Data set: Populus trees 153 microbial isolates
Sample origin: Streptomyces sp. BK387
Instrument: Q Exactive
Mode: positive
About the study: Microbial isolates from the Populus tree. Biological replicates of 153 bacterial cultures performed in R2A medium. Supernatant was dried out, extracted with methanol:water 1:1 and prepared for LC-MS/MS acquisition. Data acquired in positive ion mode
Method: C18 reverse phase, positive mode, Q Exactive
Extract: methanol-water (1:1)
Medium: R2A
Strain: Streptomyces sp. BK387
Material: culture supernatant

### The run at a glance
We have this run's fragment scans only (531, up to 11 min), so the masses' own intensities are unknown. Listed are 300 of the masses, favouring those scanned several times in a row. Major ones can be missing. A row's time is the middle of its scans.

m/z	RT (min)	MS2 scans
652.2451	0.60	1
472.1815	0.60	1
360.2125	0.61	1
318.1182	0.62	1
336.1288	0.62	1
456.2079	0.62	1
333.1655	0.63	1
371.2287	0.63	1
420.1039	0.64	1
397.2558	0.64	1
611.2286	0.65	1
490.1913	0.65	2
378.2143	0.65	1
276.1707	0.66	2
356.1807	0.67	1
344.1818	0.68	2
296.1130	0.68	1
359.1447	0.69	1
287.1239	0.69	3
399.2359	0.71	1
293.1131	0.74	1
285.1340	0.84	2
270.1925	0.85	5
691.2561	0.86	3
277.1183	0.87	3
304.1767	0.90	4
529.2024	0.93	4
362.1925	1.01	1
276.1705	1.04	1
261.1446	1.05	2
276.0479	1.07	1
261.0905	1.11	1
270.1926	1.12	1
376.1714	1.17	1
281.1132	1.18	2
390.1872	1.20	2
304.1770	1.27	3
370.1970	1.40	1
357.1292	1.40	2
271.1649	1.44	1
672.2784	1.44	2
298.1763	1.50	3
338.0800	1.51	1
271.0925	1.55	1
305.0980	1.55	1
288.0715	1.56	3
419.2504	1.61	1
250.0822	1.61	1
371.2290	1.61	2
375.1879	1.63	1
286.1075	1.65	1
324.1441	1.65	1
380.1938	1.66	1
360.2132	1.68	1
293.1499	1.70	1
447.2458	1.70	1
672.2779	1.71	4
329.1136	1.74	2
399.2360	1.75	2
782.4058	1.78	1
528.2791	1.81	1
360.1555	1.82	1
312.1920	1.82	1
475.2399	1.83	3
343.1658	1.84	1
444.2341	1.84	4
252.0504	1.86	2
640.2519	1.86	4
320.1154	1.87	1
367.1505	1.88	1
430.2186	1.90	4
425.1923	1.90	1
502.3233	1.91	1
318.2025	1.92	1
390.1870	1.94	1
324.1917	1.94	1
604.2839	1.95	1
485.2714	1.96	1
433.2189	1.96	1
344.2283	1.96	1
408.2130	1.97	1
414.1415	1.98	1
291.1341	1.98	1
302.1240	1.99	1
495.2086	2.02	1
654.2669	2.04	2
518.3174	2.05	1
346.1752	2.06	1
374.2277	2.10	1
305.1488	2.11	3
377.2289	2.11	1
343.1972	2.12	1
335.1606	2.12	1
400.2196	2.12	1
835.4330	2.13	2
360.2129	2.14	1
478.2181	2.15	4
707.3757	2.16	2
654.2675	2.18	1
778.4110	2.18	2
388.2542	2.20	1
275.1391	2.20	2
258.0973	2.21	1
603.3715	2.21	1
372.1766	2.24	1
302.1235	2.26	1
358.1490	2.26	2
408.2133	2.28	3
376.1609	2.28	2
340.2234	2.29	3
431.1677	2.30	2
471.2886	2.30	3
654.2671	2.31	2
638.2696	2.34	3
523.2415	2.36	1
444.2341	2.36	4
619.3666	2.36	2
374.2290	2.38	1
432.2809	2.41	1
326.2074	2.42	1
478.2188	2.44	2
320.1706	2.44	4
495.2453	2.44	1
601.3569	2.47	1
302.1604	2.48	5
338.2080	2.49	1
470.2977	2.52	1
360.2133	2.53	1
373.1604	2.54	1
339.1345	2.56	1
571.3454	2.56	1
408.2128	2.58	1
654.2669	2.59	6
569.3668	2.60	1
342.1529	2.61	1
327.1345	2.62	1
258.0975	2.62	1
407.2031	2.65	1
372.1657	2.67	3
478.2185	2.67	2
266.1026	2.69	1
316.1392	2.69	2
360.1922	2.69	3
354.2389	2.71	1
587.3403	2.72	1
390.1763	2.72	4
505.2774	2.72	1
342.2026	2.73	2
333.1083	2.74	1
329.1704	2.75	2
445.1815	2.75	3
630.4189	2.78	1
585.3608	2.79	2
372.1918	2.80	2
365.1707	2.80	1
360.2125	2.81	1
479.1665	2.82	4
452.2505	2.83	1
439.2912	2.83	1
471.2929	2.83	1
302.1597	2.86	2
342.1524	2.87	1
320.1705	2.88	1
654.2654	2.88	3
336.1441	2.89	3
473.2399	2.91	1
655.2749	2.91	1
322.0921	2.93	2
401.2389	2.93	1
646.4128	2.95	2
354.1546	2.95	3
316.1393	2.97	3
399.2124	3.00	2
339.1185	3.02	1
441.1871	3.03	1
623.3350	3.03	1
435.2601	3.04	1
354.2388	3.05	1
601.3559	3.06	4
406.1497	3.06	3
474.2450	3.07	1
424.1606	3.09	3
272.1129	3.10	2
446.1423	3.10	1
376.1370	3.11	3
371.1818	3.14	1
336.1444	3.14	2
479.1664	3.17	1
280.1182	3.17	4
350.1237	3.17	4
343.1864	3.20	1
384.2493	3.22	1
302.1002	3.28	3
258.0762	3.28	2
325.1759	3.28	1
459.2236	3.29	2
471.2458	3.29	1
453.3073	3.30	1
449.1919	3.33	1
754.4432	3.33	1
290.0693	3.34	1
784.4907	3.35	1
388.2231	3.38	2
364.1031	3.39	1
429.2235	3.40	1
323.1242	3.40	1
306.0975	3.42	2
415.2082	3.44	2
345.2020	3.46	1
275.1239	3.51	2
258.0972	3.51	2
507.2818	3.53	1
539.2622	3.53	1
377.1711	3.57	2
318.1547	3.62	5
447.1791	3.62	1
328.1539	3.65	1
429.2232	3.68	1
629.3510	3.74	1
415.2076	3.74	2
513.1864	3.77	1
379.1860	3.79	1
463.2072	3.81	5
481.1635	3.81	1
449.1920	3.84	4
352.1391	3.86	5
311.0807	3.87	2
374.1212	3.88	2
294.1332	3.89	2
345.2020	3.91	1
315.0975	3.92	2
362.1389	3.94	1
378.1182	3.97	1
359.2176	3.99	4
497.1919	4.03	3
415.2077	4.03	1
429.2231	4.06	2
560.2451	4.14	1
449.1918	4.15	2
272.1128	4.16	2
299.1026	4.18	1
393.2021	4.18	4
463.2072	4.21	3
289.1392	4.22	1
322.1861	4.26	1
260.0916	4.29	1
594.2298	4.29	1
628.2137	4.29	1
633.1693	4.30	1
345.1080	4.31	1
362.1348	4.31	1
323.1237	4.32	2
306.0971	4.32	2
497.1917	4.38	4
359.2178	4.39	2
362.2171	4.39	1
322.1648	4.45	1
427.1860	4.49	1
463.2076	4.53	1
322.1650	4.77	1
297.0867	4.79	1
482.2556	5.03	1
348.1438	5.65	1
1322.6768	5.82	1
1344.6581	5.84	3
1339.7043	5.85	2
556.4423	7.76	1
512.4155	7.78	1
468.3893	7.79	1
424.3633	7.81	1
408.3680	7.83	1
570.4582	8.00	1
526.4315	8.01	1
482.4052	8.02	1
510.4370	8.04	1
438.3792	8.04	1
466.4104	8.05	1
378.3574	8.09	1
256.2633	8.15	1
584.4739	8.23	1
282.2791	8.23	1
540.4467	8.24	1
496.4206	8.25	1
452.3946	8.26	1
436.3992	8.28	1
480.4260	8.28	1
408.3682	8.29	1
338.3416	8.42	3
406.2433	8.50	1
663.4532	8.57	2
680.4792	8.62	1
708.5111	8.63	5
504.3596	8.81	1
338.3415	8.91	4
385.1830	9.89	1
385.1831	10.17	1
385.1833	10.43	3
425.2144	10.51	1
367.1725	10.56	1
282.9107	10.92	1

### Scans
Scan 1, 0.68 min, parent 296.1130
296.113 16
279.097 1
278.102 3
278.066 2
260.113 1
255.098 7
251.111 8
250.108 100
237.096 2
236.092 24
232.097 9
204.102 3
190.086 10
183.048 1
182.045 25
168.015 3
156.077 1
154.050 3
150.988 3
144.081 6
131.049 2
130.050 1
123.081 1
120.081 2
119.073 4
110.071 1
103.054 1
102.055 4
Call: Tentatively 2-[[(1R)-1-carboxy-2-phenylethyl]amino]pentanedioic acid, O=C(O)CCC(NC(Cc1ccccc1)C(=O)O)C(=O)O (C14H17NO6, [M+H]+). Estimated probability 0.56. Likely class: Carboxylic acids and derivatives.
Ranked candidates for C14H17NO6 [M+H]+: 2-[[(1R)-1-carboxy-2-phenylethyl]amino]pentanedioic acid, O=C(O)CCC(NC(Cc1ccccc1)C(=O)O)C(=O)O: 0.56; 2-[(1-carboxy-3-phenylpropyl)amino]butanedioic acid, O=C(O)CC(NC(CCc1ccccc1)C(=O)O)C(=O)O: 0.04; something else: 0.40
Peak formulas, by exact mass: 144.081 = C10H10N+ loss of C4H8O6; 182.045 = C8H8NO4+ loss of C6H10O2; 190.086 = C11H12NO2+ loss of C3H6O4; 232.097 = C13H14NO3+ loss of CH2O2 + H2O; 236.092 = C12H14NO4+ loss of C2H4O2; 250.108 = C13H16NO4+ loss of CH2O2; 296.113 = C14H18NO6+ (precursor)

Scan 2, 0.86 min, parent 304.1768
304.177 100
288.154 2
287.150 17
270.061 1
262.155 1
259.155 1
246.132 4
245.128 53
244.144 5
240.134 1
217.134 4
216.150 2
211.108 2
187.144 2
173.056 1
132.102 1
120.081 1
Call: Tentatively N=C(N)NCCCC1NC(=O)C(Cc2ccccc2)NC1=O or a related isomer (C15H21N5O2, [M+H]+). Estimated probability 0.65. Likely class: Carboxylic acids and derivatives.
Peak formulas, by exact mass: 187.144 = C9H19N2O2+ loss of C6H3N3; 217.134 = C13H17N2O+ loss of C2H5N3O; 244.144 = C14H18N3O+ loss of CH4N2O; 245.128 = C14H17N2O2+ loss of CH5N3; 287.150 = C15H19N4O2+ loss of NH3; 304.177 = C15H22N5O2+ (precursor)

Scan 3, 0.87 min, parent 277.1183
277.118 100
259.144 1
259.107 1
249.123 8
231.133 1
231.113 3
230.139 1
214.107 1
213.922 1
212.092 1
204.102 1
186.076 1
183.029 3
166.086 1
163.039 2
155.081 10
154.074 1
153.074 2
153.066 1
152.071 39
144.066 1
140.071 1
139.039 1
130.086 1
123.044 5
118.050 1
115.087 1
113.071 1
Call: Likely JS-3, O=C1NC(Cc2ccc(O)c(O)c2)C(=O)N2CCCC12 or a close isomer (C14H16N2O4, [M+H]+). Estimated probability 0.74. Likely class: Carboxylic acids and derivatives.
Peak formulas, by exact mass: 123.044 = C7H7O2+ loss of C7H10N2O2; 152.071 = C8H10NO2+ loss of C6H7NO2; 155.081 = C7H11N2O2+ loss of C7H6O2; 163.039 = C9H7O3+ loss of C5H10N2O; 231.113 = C13H15N2O2+ loss of CH2O2; 249.123 = C13H17N2O3+ loss of CO; 277.118 = C14H17N2O4+ (precursor)

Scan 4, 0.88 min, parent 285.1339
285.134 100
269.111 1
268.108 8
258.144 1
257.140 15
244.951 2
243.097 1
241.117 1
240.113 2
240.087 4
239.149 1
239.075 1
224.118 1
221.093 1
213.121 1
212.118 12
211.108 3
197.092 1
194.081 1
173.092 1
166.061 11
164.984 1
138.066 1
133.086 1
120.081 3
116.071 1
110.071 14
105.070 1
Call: Tentatively CYCLO(-HIS-PHE), O=C1NC(Cc2cnc[nH]2)C(=O)NC1Cc1ccccc1 or a related isomer (C15H16N4O2, [M+H]+). Estimated probability 0.64. Likely class: Carboxylic acids and derivatives.
Peak formulas, by exact mass: 105.070 = C8H9+ loss of C7H8N4O2; 110.071 = C5H8N3+ loss of C10H9NO2; 116.071 = C5H10NO2+ loss of C10H7N3; 120.081 = C8H10N+ loss of C7H7N3O2; 138.066 = C6H8N3O+ loss of C9H9NO; 166.061 = C7H8N3O2+ loss of C8H9N; 212.118 = C13H14N3+ loss of C2H3NO2; 224.118 = C14H14N3+ loss of CH3NO2; 240.113 = C14H14N3O+ loss of CH3NO; 257.140 = C14H17N4O+ loss of CO; 268.108 = C15H14N3O2+ loss of NH3; 285.134 = C15H17N4O2+ (precursor)

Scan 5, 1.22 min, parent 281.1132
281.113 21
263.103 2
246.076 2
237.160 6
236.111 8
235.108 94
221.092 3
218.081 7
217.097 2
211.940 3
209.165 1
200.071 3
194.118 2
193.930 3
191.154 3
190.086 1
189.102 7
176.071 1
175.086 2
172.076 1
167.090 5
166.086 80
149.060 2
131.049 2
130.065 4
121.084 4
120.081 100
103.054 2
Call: [M+H]+ of C13H16N2O5. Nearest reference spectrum Asp-Phe, NC(CC(=O)O)C(O)=NC(Cc1ccccc1)C(=O)O; the fit is partial, so an isomer is as likely. Compound class: Carboxylic acids and derivatives.
Peak formulas, by exact mass: 103.054 = C8H7+ loss of C5H10N2O5; 120.081 = C8H10N+ loss of C5H7NO5; 130.065 = C9H8N+ loss of C4H9NO5; 131.049 = C9H7O+ loss of C4H10N2O4; 149.060 = C9H9O2+ loss of C4H8N2O3; 166.086 = C9H12NO2+ loss of C4H5NO3; 172.076 = C11H10NO+ loss of C2H7NO4; 175.086 = C10H11N2O+ loss of C3H6O4; 200.071 = C12H10NO2+; 217.097 = C12H13N2O2+ loss of CH2O2 + H2O; 221.092 = C11H13N2O3+ loss of C2H4O2; 235.108 = C12H15N2O3+ loss of CH2O2; 246.076 = C13H12NO4+ loss of H2O + NH3; 281.113 = C13H17N2O5+ (precursor)

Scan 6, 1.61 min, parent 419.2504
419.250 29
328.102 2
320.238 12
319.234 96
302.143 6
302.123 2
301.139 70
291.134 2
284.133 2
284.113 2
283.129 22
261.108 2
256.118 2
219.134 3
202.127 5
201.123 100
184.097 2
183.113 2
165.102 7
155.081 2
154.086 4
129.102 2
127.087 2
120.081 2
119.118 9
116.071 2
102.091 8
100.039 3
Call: Tentatively bisucaberin B, NCCCCCN(O)C(=O)CCC(=O)NCCCCCN(O)C(=O)CCC(=O)O (C18H34N4O7, [M+H]+). Estimated probability 0.60. Likely class: Fatty Acyls.
Ranked candidates for C18H34N4O7 [M+H]+: bisucaberin B, NCCCCCN(O)C(=O)CCC(=O)NCCCCCN(O)C(=O)CCC(=O)O: 0.60; something else: 0.40
Peak formulas, by exact mass: 102.091 = C5H12NO+; 119.118 = C5H15N2O+; 154.086 = C8H12NO2+; 165.102 = C9H13N2O+; 201.123 = C9H17N2O3+; 301.139 = C13H21N2O6+ loss of C5H14N2O; 319.234 = C14H31N4O4+ loss of C4H4O3; 419.250 = C18H35N4O7+ (precursor)

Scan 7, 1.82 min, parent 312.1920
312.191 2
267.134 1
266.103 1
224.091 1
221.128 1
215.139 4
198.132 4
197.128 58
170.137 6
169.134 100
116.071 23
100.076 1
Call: Tentatively Pro-Val-Pro, CC(C)C(NC(=O)C1CCCN1)C(=O)N1CCCC1C(=O)O or a related isomer (C15H25N3O4, [M+H]+). Estimated probability 0.52. Likely class: Carboxylic acids and derivatives.
Ranked candidates for C15H25N3O4 [M+H]+: Pro-Val-Pro, CC(C)C(NC(=O)C1CCCN1)C(=O)N1CCCC1C(=O)O: 0.30; Val-pro-pro, CC(C)C(N)C(=O)N1CCCC1C(=O)N1CCCC1C(=O)O: 0.11; something else: 0.59
Peak formulas, by exact mass: 116.071 = C5H10NO2+ loss of C10H16N2O2; 169.134 = C9H17N2O+ loss of C6H9NO3; 197.128 = C10H17N2O2+ loss of C5H9NO2; 312.191 = C15H26N3O4+ (precursor)

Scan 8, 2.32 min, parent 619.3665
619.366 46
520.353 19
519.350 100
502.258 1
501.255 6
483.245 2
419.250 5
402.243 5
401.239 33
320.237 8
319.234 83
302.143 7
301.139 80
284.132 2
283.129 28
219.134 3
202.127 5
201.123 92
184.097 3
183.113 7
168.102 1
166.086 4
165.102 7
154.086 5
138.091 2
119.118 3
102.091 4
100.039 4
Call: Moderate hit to Desferrioxamine G1, NCCCCCN(O)C(=O)CCC(=O)NCCCCCN(O)C(=O)CCC(=O)NCCCCCN(O)C(=O)CCC(=O)O; C27H50N6O10 as [M+H]+. The formula is firmer than the structure. Belongs to Fatty Acyls.
Peak formulas, by exact mass: 201.123 = C9H17N2O3+; 301.139 = C13H21N2O6+; 319.234 = C14H31N4O4+; 519.350 = C23H47N6O7+ loss of C4H4O3; 619.366 = C27H51N6O10+ (precursor)

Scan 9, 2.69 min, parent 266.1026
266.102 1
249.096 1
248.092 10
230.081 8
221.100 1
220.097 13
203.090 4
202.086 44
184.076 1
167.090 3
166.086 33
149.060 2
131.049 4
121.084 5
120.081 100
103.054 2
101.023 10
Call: Likely N-succinyl-phenylalanine, O=C(O)CCC(=O)NC(Cc1ccccc1)C(=O)O (C13H15NO5, [M+H]+). Estimated probability 0.74. Likely class: Carboxylic acids and derivatives.
Ranked candidates for C13H15NO5 [M+H]+: N-succinyl-phenylalanine, O=C(O)CCC(=O)NC(Cc1ccccc1)C(=O)O: 0.74; something else: 0.26
Peak formulas, by exact mass: 101.023 = C4H5O3+ loss of C9H11NO2; 120.081 = C8H10N+ phenylalanine immonium; 131.049 = C9H7O+ loss of C4H9NO4; 166.086 = C9H12NO2+ loss of C4H4O3; 202.086 = C12H12NO2+ loss of CH2O2 + H2O; 220.097 = C12H14NO3+ loss of CH2O2; 230.081 = C13H12NO3+ loss of 2 H2O; 248.092 = C13H14NO4+ loss of H2O; 266.102 = C13H16NO5+ (precursor)

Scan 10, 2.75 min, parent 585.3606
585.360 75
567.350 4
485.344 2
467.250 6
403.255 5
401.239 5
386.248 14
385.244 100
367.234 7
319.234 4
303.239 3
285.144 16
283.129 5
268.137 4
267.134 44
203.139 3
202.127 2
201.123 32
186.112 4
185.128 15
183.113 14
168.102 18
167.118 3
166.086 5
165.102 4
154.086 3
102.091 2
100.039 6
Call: C27H48N6O8, seen as [M+H]+. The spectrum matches dehydroxynocardamine, O=C1CCC(=O)NCCCCCN(O)C(=O)CCC(=O)NCCCCCN(O)C(=O)CCC(=O)NCCCCCN1 (MSI level 2). Belongs to Macrolactams.
Peak formulas, by exact mass: 100.039 = C4H6NO2+; 102.091 = C5H12NO+; 154.086 = C8H12NO2+; 165.102 = C9H13N2O+; 166.086 = C9H12NO2+; 167.118 = C9H15N2O+; 168.102 = C9H14NO2+; 183.113 = C9H15N2O2+; 185.128 = C9H17N2O2+; 186.112 = C9H16NO3+; 201.123 = C9H17N2O3+; 203.139 = C9H19N2O3+; 267.134 = C13H19N2O4+; 283.129 = C13H19N2O5+; 285.144 = C13H21N2O5+; 303.239 = C14H31N4O3+; 319.234 = C14H31N4O4+; 385.244 = C18H33N4O5+; 401.239 = C18H33N4O6+ loss of C9H16N2O2; 403.255 = C18H35N4O6+ loss of C9H14N2O2; 467.250 = C22H35N4O7+ loss of C5H14N2O; 485.344 = C23H45N6O5+ loss of C4H4O3; 585.360 = C27H49N6O8+ (precursor)

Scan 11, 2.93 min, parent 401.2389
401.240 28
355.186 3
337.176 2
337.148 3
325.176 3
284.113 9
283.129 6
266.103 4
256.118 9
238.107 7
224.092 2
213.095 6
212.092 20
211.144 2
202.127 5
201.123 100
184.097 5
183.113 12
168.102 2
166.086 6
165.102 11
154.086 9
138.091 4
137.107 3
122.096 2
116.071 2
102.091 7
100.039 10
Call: [M+H]+ of C18H32N4O6. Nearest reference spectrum Bisucaberin, O=C1CCC(=O)N(O)CCCCCNC(=O)CCC(=O)N(O)CCCCCN1; the fit is partial, so an isomer is as likely.
Peak formulas, by exact mass: 100.039 = C4H6NO2+; 122.096 = C8H12N+; 137.107 = C8H13N2+; 138.091 = C8H12NO+; 154.086 = C8H12NO2+; 165.102 = C9H13N2O+; 166.086 = C9H12NO2+; 168.102 = C9H14NO2+; 183.113 = C9H15N2O2+; 184.097 = C9H14NO3+; 201.123 = C9H17N2O3+; 283.129 = C13H19N2O5+ loss of C5H14N2O; 401.240 = C18H33N4O6+ (precursor)

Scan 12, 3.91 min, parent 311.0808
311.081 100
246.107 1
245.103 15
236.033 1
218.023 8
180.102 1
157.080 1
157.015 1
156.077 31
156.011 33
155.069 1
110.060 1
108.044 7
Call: C12H14N4O4S, seen as [M+H]+. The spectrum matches Sulfadimethoxine, COc1cc(NS(=O)(=O)c2ccc(N)cc2)nc(OC)n1 (MSI level 2).
Peak formulas, by exact mass: 108.044 = C6H6NO+; 156.011 = C6H6NO2S+ loss of C6H9N3O2; 156.077 = C6H10N3O2+ loss of C6H5NO2S; 218.023 = C6H8N3O4S+ loss of C6H7N; 245.103 = C12H13N4O2+ loss of H2O2S; 311.081 = C12H15N4O4S+ (precursor)

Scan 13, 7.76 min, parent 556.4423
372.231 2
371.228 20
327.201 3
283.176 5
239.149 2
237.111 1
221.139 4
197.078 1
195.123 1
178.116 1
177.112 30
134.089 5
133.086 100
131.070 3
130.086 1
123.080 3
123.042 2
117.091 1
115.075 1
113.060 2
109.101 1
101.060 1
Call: Tentatively Octaethylene glycol monododecyl ether, CCCCCCCCCCCCOCCOCCOCCOCCOCCOCCOCCOCCO or a related isomer (C28H58O9, [M+NH4]+). Estimated probability 0.68. Likely class: Organooxygen compounds.
Peak formulas, by exact mass: 133.086 = C6H13O3+; 177.112 = C8H17O4+; 283.176 = C12H27O7+; 371.228 = C16H35O9+ loss of C12H27N

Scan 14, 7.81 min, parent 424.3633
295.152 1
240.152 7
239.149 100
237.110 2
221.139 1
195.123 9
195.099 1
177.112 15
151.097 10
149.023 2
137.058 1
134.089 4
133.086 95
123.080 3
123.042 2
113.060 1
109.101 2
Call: Likely Laureth-5, CCCCCCCCCCCCOCCOCCOCCOCCOCCO or a close isomer (C22H46O6, [M+NH4]+). Estimated probability 0.79. Likely class: Organooxygen compounds.
Ranked candidates for C22H46O6 [M+NH4]+: Laureth-5, CCCCCCCCCCCCOCCOCCOCCOCCOCCO: 0.44; CCCCCCCCCCC(C)OCCOCCOCCOCCOCCO: 0.17; CCCCCCCCCC(CC)OCCOCCOCCOCCOCCO: 0.04; CCCCCCCC(CCCC)OCCOCCOCCOCCOCCO: 0.03; something else: 0.32
Peak formulas, by exact mass: 151.097 = C6H15O4+; 195.123 = C8H19O5+; 239.149 = C10H23O6+ loss of C12H27N

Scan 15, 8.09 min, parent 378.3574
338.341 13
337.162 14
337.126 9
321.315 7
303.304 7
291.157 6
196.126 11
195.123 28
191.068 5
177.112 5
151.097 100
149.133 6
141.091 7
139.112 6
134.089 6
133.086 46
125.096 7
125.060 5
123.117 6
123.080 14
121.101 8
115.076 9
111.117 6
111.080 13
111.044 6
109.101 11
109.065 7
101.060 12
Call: Tentatively 2-[2-(2-pentadecoxyethoxy)ethoxy]ethanol, CCCCCCCCCCCCCCCOCCOCCOCCO or a related isomer (C21H44O4, [M+NH4]+). Estimated probability 0.54.
Peak formulas, by exact mass: 101.060 = C5H9O2+; 109.065 = C7H9O+; 109.101 = C8H13+; 111.080 = C7H11O+; 111.117 = C8H15+; 115.076 = C6H11O2+; 121.101 = C9H13+; 123.080 = C8H11O+; 123.117 = C9H15+; 125.096 = C8H13O+; 139.112 = C9H15O+; 141.091 = C8H13O2+; 149.133 = C11H17+; 151.097 = C6H15O4+

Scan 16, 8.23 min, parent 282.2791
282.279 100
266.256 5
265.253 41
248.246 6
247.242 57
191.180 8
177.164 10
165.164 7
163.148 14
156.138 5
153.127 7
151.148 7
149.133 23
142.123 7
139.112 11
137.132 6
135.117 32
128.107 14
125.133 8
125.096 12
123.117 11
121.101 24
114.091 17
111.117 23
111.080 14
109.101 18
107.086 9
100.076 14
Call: Tentatively the lipid FA 18:1 amide (C18H35NO, [M+H]+). Estimated probability 0.52.
Peak formulas, by exact mass: 100.076 = C5H10NO+ loss of C13H26; 107.086 = C8H11+; 109.101 = C8H13+ loss of C10H23NO; 111.080 = C7H11O+ loss of C11H25N; 111.117 = C8H15+ loss of C10H21NO; 114.091 = C6H12NO+ loss of C12H24; 121.101 = C9H13+; 123.117 = C9H15+ loss of C9H21NO; 125.096 = C8H13O+ loss of C10H23N; 125.133 = C9H17+ loss of C9H19NO; 128.107 = C7H14NO+ loss of C11H22; 135.117 = C10H15+; 137.132 = C10H17+ loss of C8H19NO; 139.112 = C9H15O+ loss of C9H21N; 142.123 = C8H16NO+ loss of C10H20; 149.133 = C11H17+; 151.148 = C11H19+ loss of C7H17NO; 153.127 = C10H17O+ loss of C8H19N; 156.138 = C9H18NO+ loss of C9H18; 165.164 = C12H21+ loss of C6H15NO; 247.242 = C18H31+ loss of H2O + NH3; 265.253 = C18H33O+ loss of NH3; 282.279 = C18H36NO+ (precursor)

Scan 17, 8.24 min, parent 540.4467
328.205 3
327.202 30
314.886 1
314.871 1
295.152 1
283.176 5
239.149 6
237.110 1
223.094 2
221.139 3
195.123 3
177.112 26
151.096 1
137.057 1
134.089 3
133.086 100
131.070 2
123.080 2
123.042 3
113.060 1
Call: Tentatively CCCCCCCCCCCCCCOCCOCCOCCOCCOCCOCCOCCO or a related isomer (C28H58O8, [M+NH4]+). Estimated probability 0.51. Likely class: Organooxygen compounds.
Peak formulas, by exact mass: 239.149 = C10H23O6+; 283.176 = C12H27O7+; 327.202 = C14H31O8+

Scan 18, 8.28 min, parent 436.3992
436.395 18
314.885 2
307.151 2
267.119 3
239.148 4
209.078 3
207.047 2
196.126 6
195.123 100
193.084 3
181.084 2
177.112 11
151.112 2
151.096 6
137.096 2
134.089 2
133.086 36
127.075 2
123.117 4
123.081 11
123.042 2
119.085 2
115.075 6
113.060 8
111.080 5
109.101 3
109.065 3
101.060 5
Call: Tentatively 2-[2-[2-(2-hexadecoxyethoxy)ethoxy]ethoxy]ethanol, CCCCCCCCCCCCCCCCOCCOCCOCCOCCO or a related isomer (C24H50O5, [M+NH4]+). Estimated probability 0.68.
Peak formulas, by exact mass: 101.060 = C5H9O2+; 111.080 = C7H11O+; 113.060 = C6H9O2+; 115.075 = C6H11O2+; 123.081 = C8H11O+; 151.096 = C6H15O4+; 195.123 = C8H19O5+

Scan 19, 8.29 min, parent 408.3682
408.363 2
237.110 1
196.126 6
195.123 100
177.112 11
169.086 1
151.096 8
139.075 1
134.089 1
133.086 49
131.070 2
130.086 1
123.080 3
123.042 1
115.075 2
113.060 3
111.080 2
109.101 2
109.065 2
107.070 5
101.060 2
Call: Tentatively 2-[2-[2-(2-tetradecoxyethoxy)ethoxy]ethoxy]ethanol, CCCCCCCCCCCCCCOCCOCCOCCOCCO or a related isomer (C22H46O5, [M+NH4]+). Estimated probability 0.69. Likely class: Organooxygen compounds.
Peak formulas, by exact mass: 107.070 = C4H11O3+; 151.096 = C6H15O4+; 195.123 = C8H19O5+

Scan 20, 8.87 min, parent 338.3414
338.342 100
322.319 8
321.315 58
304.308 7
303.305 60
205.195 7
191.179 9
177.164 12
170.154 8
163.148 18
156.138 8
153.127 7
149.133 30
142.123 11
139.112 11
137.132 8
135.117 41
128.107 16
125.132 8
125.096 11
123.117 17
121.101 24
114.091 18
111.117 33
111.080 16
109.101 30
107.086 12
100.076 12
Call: [M+H]+ of FA 22:1 amide, C22H43NO; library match, given at the level the spectrum supports.
Peak formulas, by exact mass: 109.101 = C8H13+; 111.117 = C8H15+; 114.091 = C6H12NO+; 121.101 = C9H13+; 123.117 = C9H15+; 125.132 = C9H17+; 128.107 = C7H14NO+; 135.117 = C10H15+; 137.132 = C10H17+; 139.112 = C9H15O+ loss of C13H29N; 142.123 = C8H16NO+ loss of C14H28; 149.133 = C11H17+; 153.127 = C10H17O+ loss of C12H27N; 156.138 = C9H18NO+ loss of C13H26; 163.148 = C12H19+; 170.154 = C10H20NO+ loss of C12H24; 177.164 = C13H21+; 303.305 = C22H39+ loss of H2O + NH3; 321.315 = C22H41O+ loss of NH3; 338.342 = C22H44NO+ (precursor)

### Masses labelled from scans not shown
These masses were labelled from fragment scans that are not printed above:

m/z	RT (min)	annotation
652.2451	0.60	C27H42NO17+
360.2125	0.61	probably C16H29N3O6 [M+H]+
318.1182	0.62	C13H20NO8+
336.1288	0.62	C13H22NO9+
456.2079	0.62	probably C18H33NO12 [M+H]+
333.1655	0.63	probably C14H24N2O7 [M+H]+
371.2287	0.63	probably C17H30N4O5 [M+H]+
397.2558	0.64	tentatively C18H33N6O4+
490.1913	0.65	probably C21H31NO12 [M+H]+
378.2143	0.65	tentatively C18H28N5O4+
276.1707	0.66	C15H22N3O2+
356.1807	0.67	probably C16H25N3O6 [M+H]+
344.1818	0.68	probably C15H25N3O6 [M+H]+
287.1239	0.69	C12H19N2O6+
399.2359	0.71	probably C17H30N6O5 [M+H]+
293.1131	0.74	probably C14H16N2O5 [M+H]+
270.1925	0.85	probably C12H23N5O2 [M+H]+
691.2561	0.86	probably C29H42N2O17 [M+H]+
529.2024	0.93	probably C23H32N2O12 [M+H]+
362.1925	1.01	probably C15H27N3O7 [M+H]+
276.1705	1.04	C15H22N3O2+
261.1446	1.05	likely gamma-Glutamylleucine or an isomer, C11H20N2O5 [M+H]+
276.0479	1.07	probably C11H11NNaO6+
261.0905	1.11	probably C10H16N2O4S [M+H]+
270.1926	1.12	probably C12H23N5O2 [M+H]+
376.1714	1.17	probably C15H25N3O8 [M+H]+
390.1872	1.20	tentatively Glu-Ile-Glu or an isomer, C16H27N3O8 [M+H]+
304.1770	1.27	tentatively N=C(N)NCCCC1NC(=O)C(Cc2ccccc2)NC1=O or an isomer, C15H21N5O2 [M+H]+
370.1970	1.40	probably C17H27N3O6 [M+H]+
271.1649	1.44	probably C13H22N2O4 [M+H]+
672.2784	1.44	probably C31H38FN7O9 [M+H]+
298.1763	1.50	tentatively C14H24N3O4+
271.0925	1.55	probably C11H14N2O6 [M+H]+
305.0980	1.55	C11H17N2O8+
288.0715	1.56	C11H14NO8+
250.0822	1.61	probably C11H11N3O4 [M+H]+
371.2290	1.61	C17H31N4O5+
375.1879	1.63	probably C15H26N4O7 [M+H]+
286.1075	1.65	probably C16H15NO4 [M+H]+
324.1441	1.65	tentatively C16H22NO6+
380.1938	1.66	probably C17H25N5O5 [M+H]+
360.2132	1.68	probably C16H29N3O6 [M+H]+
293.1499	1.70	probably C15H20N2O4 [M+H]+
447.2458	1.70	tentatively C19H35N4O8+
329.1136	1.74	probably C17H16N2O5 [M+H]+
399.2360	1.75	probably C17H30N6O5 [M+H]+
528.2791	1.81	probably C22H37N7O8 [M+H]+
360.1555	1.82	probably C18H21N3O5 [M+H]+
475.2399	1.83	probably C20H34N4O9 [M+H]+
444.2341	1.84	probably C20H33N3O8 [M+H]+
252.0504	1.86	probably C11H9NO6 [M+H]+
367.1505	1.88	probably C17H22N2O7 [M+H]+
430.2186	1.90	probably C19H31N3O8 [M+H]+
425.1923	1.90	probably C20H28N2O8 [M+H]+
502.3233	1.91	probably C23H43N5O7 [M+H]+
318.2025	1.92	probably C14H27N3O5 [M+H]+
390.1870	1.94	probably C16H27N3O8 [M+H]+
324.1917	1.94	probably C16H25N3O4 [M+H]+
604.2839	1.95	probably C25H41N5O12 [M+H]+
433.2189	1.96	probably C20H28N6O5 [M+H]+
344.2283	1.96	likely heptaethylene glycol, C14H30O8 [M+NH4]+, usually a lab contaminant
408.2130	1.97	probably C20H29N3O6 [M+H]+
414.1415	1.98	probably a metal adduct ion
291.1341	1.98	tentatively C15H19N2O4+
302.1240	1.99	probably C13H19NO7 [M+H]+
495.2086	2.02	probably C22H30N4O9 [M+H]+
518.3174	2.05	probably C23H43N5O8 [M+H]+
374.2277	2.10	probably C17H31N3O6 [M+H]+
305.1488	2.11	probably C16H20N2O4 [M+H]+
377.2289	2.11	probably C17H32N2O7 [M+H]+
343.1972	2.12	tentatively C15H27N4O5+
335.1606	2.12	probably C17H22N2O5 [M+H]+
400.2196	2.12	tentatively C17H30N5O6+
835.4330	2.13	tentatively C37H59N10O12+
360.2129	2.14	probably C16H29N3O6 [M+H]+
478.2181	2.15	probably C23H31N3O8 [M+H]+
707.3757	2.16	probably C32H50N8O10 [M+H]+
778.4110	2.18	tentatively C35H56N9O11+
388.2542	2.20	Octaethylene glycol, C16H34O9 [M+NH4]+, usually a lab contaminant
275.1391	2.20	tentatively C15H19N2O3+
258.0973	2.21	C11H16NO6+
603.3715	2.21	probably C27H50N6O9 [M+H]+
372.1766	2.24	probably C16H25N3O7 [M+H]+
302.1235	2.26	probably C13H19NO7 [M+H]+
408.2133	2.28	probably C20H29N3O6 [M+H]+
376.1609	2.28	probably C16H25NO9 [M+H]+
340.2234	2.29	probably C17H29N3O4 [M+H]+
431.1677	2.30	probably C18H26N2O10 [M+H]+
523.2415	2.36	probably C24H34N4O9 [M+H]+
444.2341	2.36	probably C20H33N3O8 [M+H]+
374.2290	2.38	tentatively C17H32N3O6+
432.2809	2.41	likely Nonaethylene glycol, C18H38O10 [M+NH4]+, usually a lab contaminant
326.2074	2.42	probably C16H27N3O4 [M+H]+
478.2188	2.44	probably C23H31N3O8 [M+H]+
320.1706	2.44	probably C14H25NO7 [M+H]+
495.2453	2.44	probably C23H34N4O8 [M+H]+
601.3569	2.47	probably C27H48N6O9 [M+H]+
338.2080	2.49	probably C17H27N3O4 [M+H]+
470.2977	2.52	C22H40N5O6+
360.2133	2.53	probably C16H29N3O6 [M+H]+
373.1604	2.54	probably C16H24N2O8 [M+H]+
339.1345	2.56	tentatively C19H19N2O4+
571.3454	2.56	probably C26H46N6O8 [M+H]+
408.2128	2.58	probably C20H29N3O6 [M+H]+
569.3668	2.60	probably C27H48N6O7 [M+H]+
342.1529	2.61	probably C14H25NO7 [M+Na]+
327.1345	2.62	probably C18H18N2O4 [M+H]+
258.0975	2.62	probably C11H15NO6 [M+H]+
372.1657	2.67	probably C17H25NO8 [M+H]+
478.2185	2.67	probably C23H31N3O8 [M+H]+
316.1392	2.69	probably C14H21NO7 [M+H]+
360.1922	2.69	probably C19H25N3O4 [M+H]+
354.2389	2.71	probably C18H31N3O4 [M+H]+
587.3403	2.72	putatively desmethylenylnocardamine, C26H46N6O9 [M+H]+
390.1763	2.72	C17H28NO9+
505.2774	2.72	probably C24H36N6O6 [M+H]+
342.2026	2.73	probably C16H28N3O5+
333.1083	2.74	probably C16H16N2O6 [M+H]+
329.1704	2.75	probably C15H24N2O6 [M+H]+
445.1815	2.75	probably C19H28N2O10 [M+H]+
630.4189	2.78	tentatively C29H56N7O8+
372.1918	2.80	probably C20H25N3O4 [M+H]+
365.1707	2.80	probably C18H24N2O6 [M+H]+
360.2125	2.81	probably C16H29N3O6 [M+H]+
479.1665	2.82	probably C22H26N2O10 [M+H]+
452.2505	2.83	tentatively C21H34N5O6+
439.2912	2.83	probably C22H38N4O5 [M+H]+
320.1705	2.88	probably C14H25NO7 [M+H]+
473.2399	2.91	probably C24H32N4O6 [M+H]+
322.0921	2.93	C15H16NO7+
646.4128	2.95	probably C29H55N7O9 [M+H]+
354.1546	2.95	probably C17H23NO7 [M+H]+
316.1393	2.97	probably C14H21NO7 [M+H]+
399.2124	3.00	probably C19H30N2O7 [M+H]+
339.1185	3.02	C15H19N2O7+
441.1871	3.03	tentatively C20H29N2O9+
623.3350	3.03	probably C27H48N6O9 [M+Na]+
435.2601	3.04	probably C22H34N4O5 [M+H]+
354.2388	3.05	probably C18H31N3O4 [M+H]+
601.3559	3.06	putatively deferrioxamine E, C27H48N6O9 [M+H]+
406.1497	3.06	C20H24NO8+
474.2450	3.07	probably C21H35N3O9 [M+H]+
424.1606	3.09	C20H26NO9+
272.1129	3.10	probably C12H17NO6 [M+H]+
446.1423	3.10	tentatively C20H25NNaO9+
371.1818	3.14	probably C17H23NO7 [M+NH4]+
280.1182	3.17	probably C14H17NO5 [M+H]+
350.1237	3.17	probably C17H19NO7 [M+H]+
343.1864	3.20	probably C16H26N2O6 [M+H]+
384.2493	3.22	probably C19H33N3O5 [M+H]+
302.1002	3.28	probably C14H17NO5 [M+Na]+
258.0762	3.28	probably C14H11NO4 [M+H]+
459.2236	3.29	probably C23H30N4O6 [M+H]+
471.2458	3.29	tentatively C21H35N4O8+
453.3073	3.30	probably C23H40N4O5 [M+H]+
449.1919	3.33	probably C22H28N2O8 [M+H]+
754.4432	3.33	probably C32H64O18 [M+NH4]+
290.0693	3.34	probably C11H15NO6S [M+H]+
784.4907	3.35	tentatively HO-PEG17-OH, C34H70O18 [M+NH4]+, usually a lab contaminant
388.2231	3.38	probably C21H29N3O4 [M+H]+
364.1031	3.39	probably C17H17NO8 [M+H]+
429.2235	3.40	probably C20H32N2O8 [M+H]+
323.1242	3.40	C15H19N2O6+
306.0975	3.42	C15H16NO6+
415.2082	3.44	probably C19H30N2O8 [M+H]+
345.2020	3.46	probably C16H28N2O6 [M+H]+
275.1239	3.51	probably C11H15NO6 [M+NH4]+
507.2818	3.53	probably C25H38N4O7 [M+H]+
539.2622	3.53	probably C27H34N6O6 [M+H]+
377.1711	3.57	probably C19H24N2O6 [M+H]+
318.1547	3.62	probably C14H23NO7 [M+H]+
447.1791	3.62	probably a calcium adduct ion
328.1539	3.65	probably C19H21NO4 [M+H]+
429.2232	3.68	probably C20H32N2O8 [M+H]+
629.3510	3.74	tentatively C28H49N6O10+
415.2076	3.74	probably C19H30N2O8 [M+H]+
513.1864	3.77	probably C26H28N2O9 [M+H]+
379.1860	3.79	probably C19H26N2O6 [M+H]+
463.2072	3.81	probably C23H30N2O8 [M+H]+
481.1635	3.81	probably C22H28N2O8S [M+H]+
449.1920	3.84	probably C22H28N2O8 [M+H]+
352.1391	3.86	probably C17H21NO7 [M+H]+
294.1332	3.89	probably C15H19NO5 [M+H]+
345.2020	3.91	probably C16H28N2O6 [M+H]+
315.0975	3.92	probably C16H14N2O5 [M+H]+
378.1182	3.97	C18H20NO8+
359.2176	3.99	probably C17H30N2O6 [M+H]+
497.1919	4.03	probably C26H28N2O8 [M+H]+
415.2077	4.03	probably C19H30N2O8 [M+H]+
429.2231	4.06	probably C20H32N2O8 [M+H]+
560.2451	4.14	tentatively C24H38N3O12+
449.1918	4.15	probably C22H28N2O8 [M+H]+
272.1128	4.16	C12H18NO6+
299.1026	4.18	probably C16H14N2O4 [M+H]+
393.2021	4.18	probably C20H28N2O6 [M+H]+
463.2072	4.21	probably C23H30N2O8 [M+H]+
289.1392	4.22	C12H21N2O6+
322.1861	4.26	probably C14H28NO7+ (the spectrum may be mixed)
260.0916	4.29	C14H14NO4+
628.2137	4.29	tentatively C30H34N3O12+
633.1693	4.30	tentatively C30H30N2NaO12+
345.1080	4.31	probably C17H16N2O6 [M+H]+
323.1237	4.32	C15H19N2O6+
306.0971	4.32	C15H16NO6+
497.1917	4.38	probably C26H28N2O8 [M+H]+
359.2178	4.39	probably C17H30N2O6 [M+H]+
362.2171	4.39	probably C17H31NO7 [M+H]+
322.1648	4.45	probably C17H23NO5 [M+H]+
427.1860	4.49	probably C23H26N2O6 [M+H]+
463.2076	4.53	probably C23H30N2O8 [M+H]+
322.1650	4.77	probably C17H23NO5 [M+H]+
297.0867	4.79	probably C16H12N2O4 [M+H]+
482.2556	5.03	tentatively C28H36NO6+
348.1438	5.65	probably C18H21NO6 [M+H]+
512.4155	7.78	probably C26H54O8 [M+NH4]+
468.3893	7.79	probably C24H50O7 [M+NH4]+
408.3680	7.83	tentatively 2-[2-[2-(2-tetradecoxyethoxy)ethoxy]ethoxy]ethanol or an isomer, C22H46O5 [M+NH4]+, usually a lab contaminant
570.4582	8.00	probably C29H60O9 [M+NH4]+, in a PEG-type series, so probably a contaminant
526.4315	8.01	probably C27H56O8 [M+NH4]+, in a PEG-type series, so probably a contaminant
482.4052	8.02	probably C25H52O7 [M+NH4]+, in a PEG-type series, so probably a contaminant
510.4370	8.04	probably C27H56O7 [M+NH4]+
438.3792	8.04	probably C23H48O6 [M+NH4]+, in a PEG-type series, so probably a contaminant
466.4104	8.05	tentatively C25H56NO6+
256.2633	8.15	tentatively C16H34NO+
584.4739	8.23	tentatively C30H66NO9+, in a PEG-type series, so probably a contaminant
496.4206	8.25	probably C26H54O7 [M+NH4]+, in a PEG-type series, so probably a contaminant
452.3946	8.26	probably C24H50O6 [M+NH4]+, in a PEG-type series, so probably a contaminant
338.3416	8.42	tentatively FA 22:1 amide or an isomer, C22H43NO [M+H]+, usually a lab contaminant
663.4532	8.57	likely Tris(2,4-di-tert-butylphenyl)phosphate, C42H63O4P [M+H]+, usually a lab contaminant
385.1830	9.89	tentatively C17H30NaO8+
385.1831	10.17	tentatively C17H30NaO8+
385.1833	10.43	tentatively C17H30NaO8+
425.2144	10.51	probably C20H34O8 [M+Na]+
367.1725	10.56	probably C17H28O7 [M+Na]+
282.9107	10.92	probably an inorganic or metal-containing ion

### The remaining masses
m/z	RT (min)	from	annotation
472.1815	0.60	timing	probably [M+H-H2O]+ of the molecule that gives 490.1913 (C21H31NO12)
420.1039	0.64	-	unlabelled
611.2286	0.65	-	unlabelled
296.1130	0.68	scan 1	tentatively 2-[[(1R)-1-carboxy-2-phenylethyl]amino]pentanedioic acid, C14H17NO6 [M+H]+
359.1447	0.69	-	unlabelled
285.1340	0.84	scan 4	tentatively CYCLO(-HIS-PHE) or an isomer, C15H16N4O2 [M+H]+
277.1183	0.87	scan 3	likely JS-3 or an isomer, C14H16N2O4 [M+H]+
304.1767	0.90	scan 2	tentatively N=C(N)NCCCC1NC(=O)C(Cc2ccccc2)NC1=O or an isomer, C15H21N5O2 [M+H]+
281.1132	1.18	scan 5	tentatively Asp-Phe or an isomer, C13H16N2O5 [M+H]+
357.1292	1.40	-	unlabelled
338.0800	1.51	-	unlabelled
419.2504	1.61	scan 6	tentatively bisucaberin B, C18H34N4O7 [M+H]+
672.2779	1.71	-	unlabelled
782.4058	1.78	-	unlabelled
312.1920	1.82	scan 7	tentatively Pro-Val-Pro or an isomer, C15H25N3O4 [M+H]+
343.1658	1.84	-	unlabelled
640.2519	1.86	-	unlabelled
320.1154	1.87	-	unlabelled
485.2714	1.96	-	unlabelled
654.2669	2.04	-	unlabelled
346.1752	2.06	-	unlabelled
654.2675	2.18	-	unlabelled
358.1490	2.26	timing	probably [M+H-H2O]+ of the molecule that gives 376.1609 (C16H25NO9)
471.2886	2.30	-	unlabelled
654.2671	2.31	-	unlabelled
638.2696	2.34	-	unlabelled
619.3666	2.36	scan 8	tentatively Desferrioxamine G1 or an isomer, C27H50N6O10 [M+H]+
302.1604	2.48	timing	probably [M+H-H2O]+ of the molecule that gives 320.1706 (C14H25NO7)
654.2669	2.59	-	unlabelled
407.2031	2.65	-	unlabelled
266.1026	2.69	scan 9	likely N-succinyl-phenylalanine, C13H15NO5 [M+H]+
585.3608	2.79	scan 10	putatively dehydroxynocardamine, C27H48N6O8 [M+H]+
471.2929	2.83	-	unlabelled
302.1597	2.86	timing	probably [M+H-H2O]+ of the molecule that gives 320.1705 (C14H25NO7)
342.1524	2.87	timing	probably [M+Na]+ of the molecule that gives 320.1705 (C14H25NO7)
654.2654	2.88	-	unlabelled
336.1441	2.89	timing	probably [M+H-H2O]+ of the molecule that gives 354.1546 (C17H23NO7)
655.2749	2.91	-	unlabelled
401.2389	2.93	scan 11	tentatively Bisucaberin or an isomer, C18H32N4O6 [M+H]+
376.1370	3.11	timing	probably [M+Na]+ of the molecule that gives 371.1818 (C17H23NO7)
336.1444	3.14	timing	probably [M+H-H2O]+ of the molecule that gives 371.1818 (C17H23NO7)
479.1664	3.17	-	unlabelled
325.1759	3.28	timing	probably [M+H-H2O]+ of the molecule that gives 343.1864 (C16H26N2O6)
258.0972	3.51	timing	probably [M+H]+ of the molecule that gives 275.1239 (C11H15NO6)
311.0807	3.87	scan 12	putatively Sulfadimethoxine, C12H14N4O4S [M+H]+, often an added standard
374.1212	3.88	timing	probably [M+Na]+ of the molecule that gives 352.1391 (C17H21NO7)
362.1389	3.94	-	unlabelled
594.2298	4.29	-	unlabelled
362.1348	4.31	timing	probably [M+NH4]+ of the molecule that gives 345.1080 (C17H16N2O6)
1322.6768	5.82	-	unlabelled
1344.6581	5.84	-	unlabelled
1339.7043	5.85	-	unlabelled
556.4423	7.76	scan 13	tentatively Octaethylene glycol monododecyl ether or an isomer, C28H58O9 [M+NH4]+, usually a lab contaminant
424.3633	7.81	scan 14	likely Laureth-5 or an isomer, C22H46O6 [M+NH4]+, usually a lab contaminant
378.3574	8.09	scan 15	tentatively 2-[2-(2-pentadecoxyethoxy)ethoxy]ethanol or an isomer, C21H44O4 [M+NH4]+, usually a lab contaminant
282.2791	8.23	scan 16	tentatively FA 18:1 amide, C18H35NO [M+H]+, usually a lab contaminant
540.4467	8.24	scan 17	tentatively CCCCCCCCCCCCCCOCCOCCOCCOCCOCCOCCOCCO or an isomer, C28H58O8 [M+NH4]+, usually a lab contaminant
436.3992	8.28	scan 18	tentatively 2-[2-[2-(2-hexadecoxyethoxy)ethoxy]ethoxy]ethanol or an isomer, C24H50O5 [M+NH4]+, usually a lab contaminant
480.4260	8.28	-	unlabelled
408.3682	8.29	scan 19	tentatively 2-[2-[2-(2-tetradecoxyethoxy)ethoxy]ethoxy]ethanol or an isomer, C22H46O5 [M+NH4]+, usually a lab contaminant
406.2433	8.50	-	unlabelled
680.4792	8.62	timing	probably [M+NH4]+ of the molecule that gives 663.4532 (likely Tris(2,4-di-tert-butylphenyl)phosphate), usually a lab contaminant
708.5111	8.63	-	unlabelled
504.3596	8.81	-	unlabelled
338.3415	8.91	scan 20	putatively FA 22:1 amide, C22H43NO [M+H]+, usually a lab contaminant

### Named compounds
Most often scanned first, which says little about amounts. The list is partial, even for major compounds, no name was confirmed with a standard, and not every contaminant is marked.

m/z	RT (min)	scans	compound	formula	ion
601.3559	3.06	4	putatively deferrioxamine E	C27H48N6O9	[M+H]+
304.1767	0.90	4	tentatively N=C(N)NCCCC1NC(=O)C(Cc2ccccc2)NC1=O or an isomer	C15H21N5O2	[M+H]+
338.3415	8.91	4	putatively FA 22:1 amide, usually a lab contaminant	C22H43NO	[M+H]+
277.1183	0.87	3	likely JS-3 or an isomer	C14H16N2O4	[M+H]+
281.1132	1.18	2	tentatively Asp-Phe or an isomer	C13H16N2O5	[M+H]+
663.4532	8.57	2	likely Tris(2,4-di-tert-butylphenyl)phosphate, usually a lab contaminant	C42H63O4P	[M+H]+
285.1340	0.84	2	tentatively CYCLO(-HIS-PHE) or an isomer	C15H16N4O2	[M+H]+
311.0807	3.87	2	putatively Sulfadimethoxine, often an added standard	C12H14N4O4S	[M+H]+
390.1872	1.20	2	tentatively Glu-Ile-Glu or an isomer	C16H27N3O8	[M+H]+
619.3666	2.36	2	tentatively Desferrioxamine G1 or an isomer	C27H50N6O10	[M+H]+
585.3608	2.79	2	putatively dehydroxynocardamine	C27H48N6O8	[M+H]+
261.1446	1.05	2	likely gamma-Glutamylleucine or an isomer	C11H20N2O5	[M+H]+
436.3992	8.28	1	tentatively 2-[2-[2-(2-hexadecoxyethoxy)ethoxy]ethoxy]ethanol or an isomer, usually a lab contaminant	C24H50O5	[M+NH4]+
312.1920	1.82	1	tentatively Pro-Val-Pro or an isomer	C15H25N3O4	[M+H]+
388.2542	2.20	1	Octaethylene glycol, usually a lab contaminant	C16H34O9	[M+NH4]+
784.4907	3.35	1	tentatively HO-PEG17-OH, usually a lab contaminant	C34H70O18	[M+NH4]+
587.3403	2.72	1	putatively desmethylenylnocardamine	C26H46N6O9	[M+H]+
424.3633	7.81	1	likely Laureth-5 or an isomer, usually a lab contaminant	C22H46O6	[M+NH4]+
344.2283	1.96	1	likely heptaethylene glycol, usually a lab contaminant	C14H30O8	[M+NH4]+
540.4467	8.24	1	tentatively CCCCCCCCCCCCCCOCCOCCOCCOCCOCCOCCOCCO or an isomer, usually a lab contaminant	C28H58O8	[M+NH4]+
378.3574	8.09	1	tentatively 2-[2-(2-pentadecoxyethoxy)ethoxy]ethanol or an isomer, usually a lab contaminant	C21H44O4	[M+NH4]+
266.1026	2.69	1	likely N-succinyl-phenylalanine	C13H15NO5	[M+H]+
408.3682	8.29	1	tentatively 2-[2-[2-(2-tetradecoxyethoxy)ethoxy]ethoxy]ethanol or an isomer, usually a lab contaminant	C22H46O5	[M+NH4]+
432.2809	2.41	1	likely Nonaethylene glycol, usually a lab contaminant	C18H38O10	[M+NH4]+
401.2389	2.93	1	tentatively Bisucaberin or an isomer	C18H32N4O6	[M+H]+
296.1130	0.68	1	tentatively 2-[[(1R)-1-carboxy-2-phenylethyl]amino]pentanedioic acid	C14H17NO6	[M+H]+
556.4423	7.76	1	tentatively Octaethylene glycol monododecyl ether or an isomer, usually a lab contaminant	C28H58O9	[M+NH4]+
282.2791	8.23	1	tentatively FA 18:1 amide, usually a lab contaminant	C18H35NO	[M+H]+
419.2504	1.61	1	tentatively bisucaberin B	C18H34N4O7	[M+H]+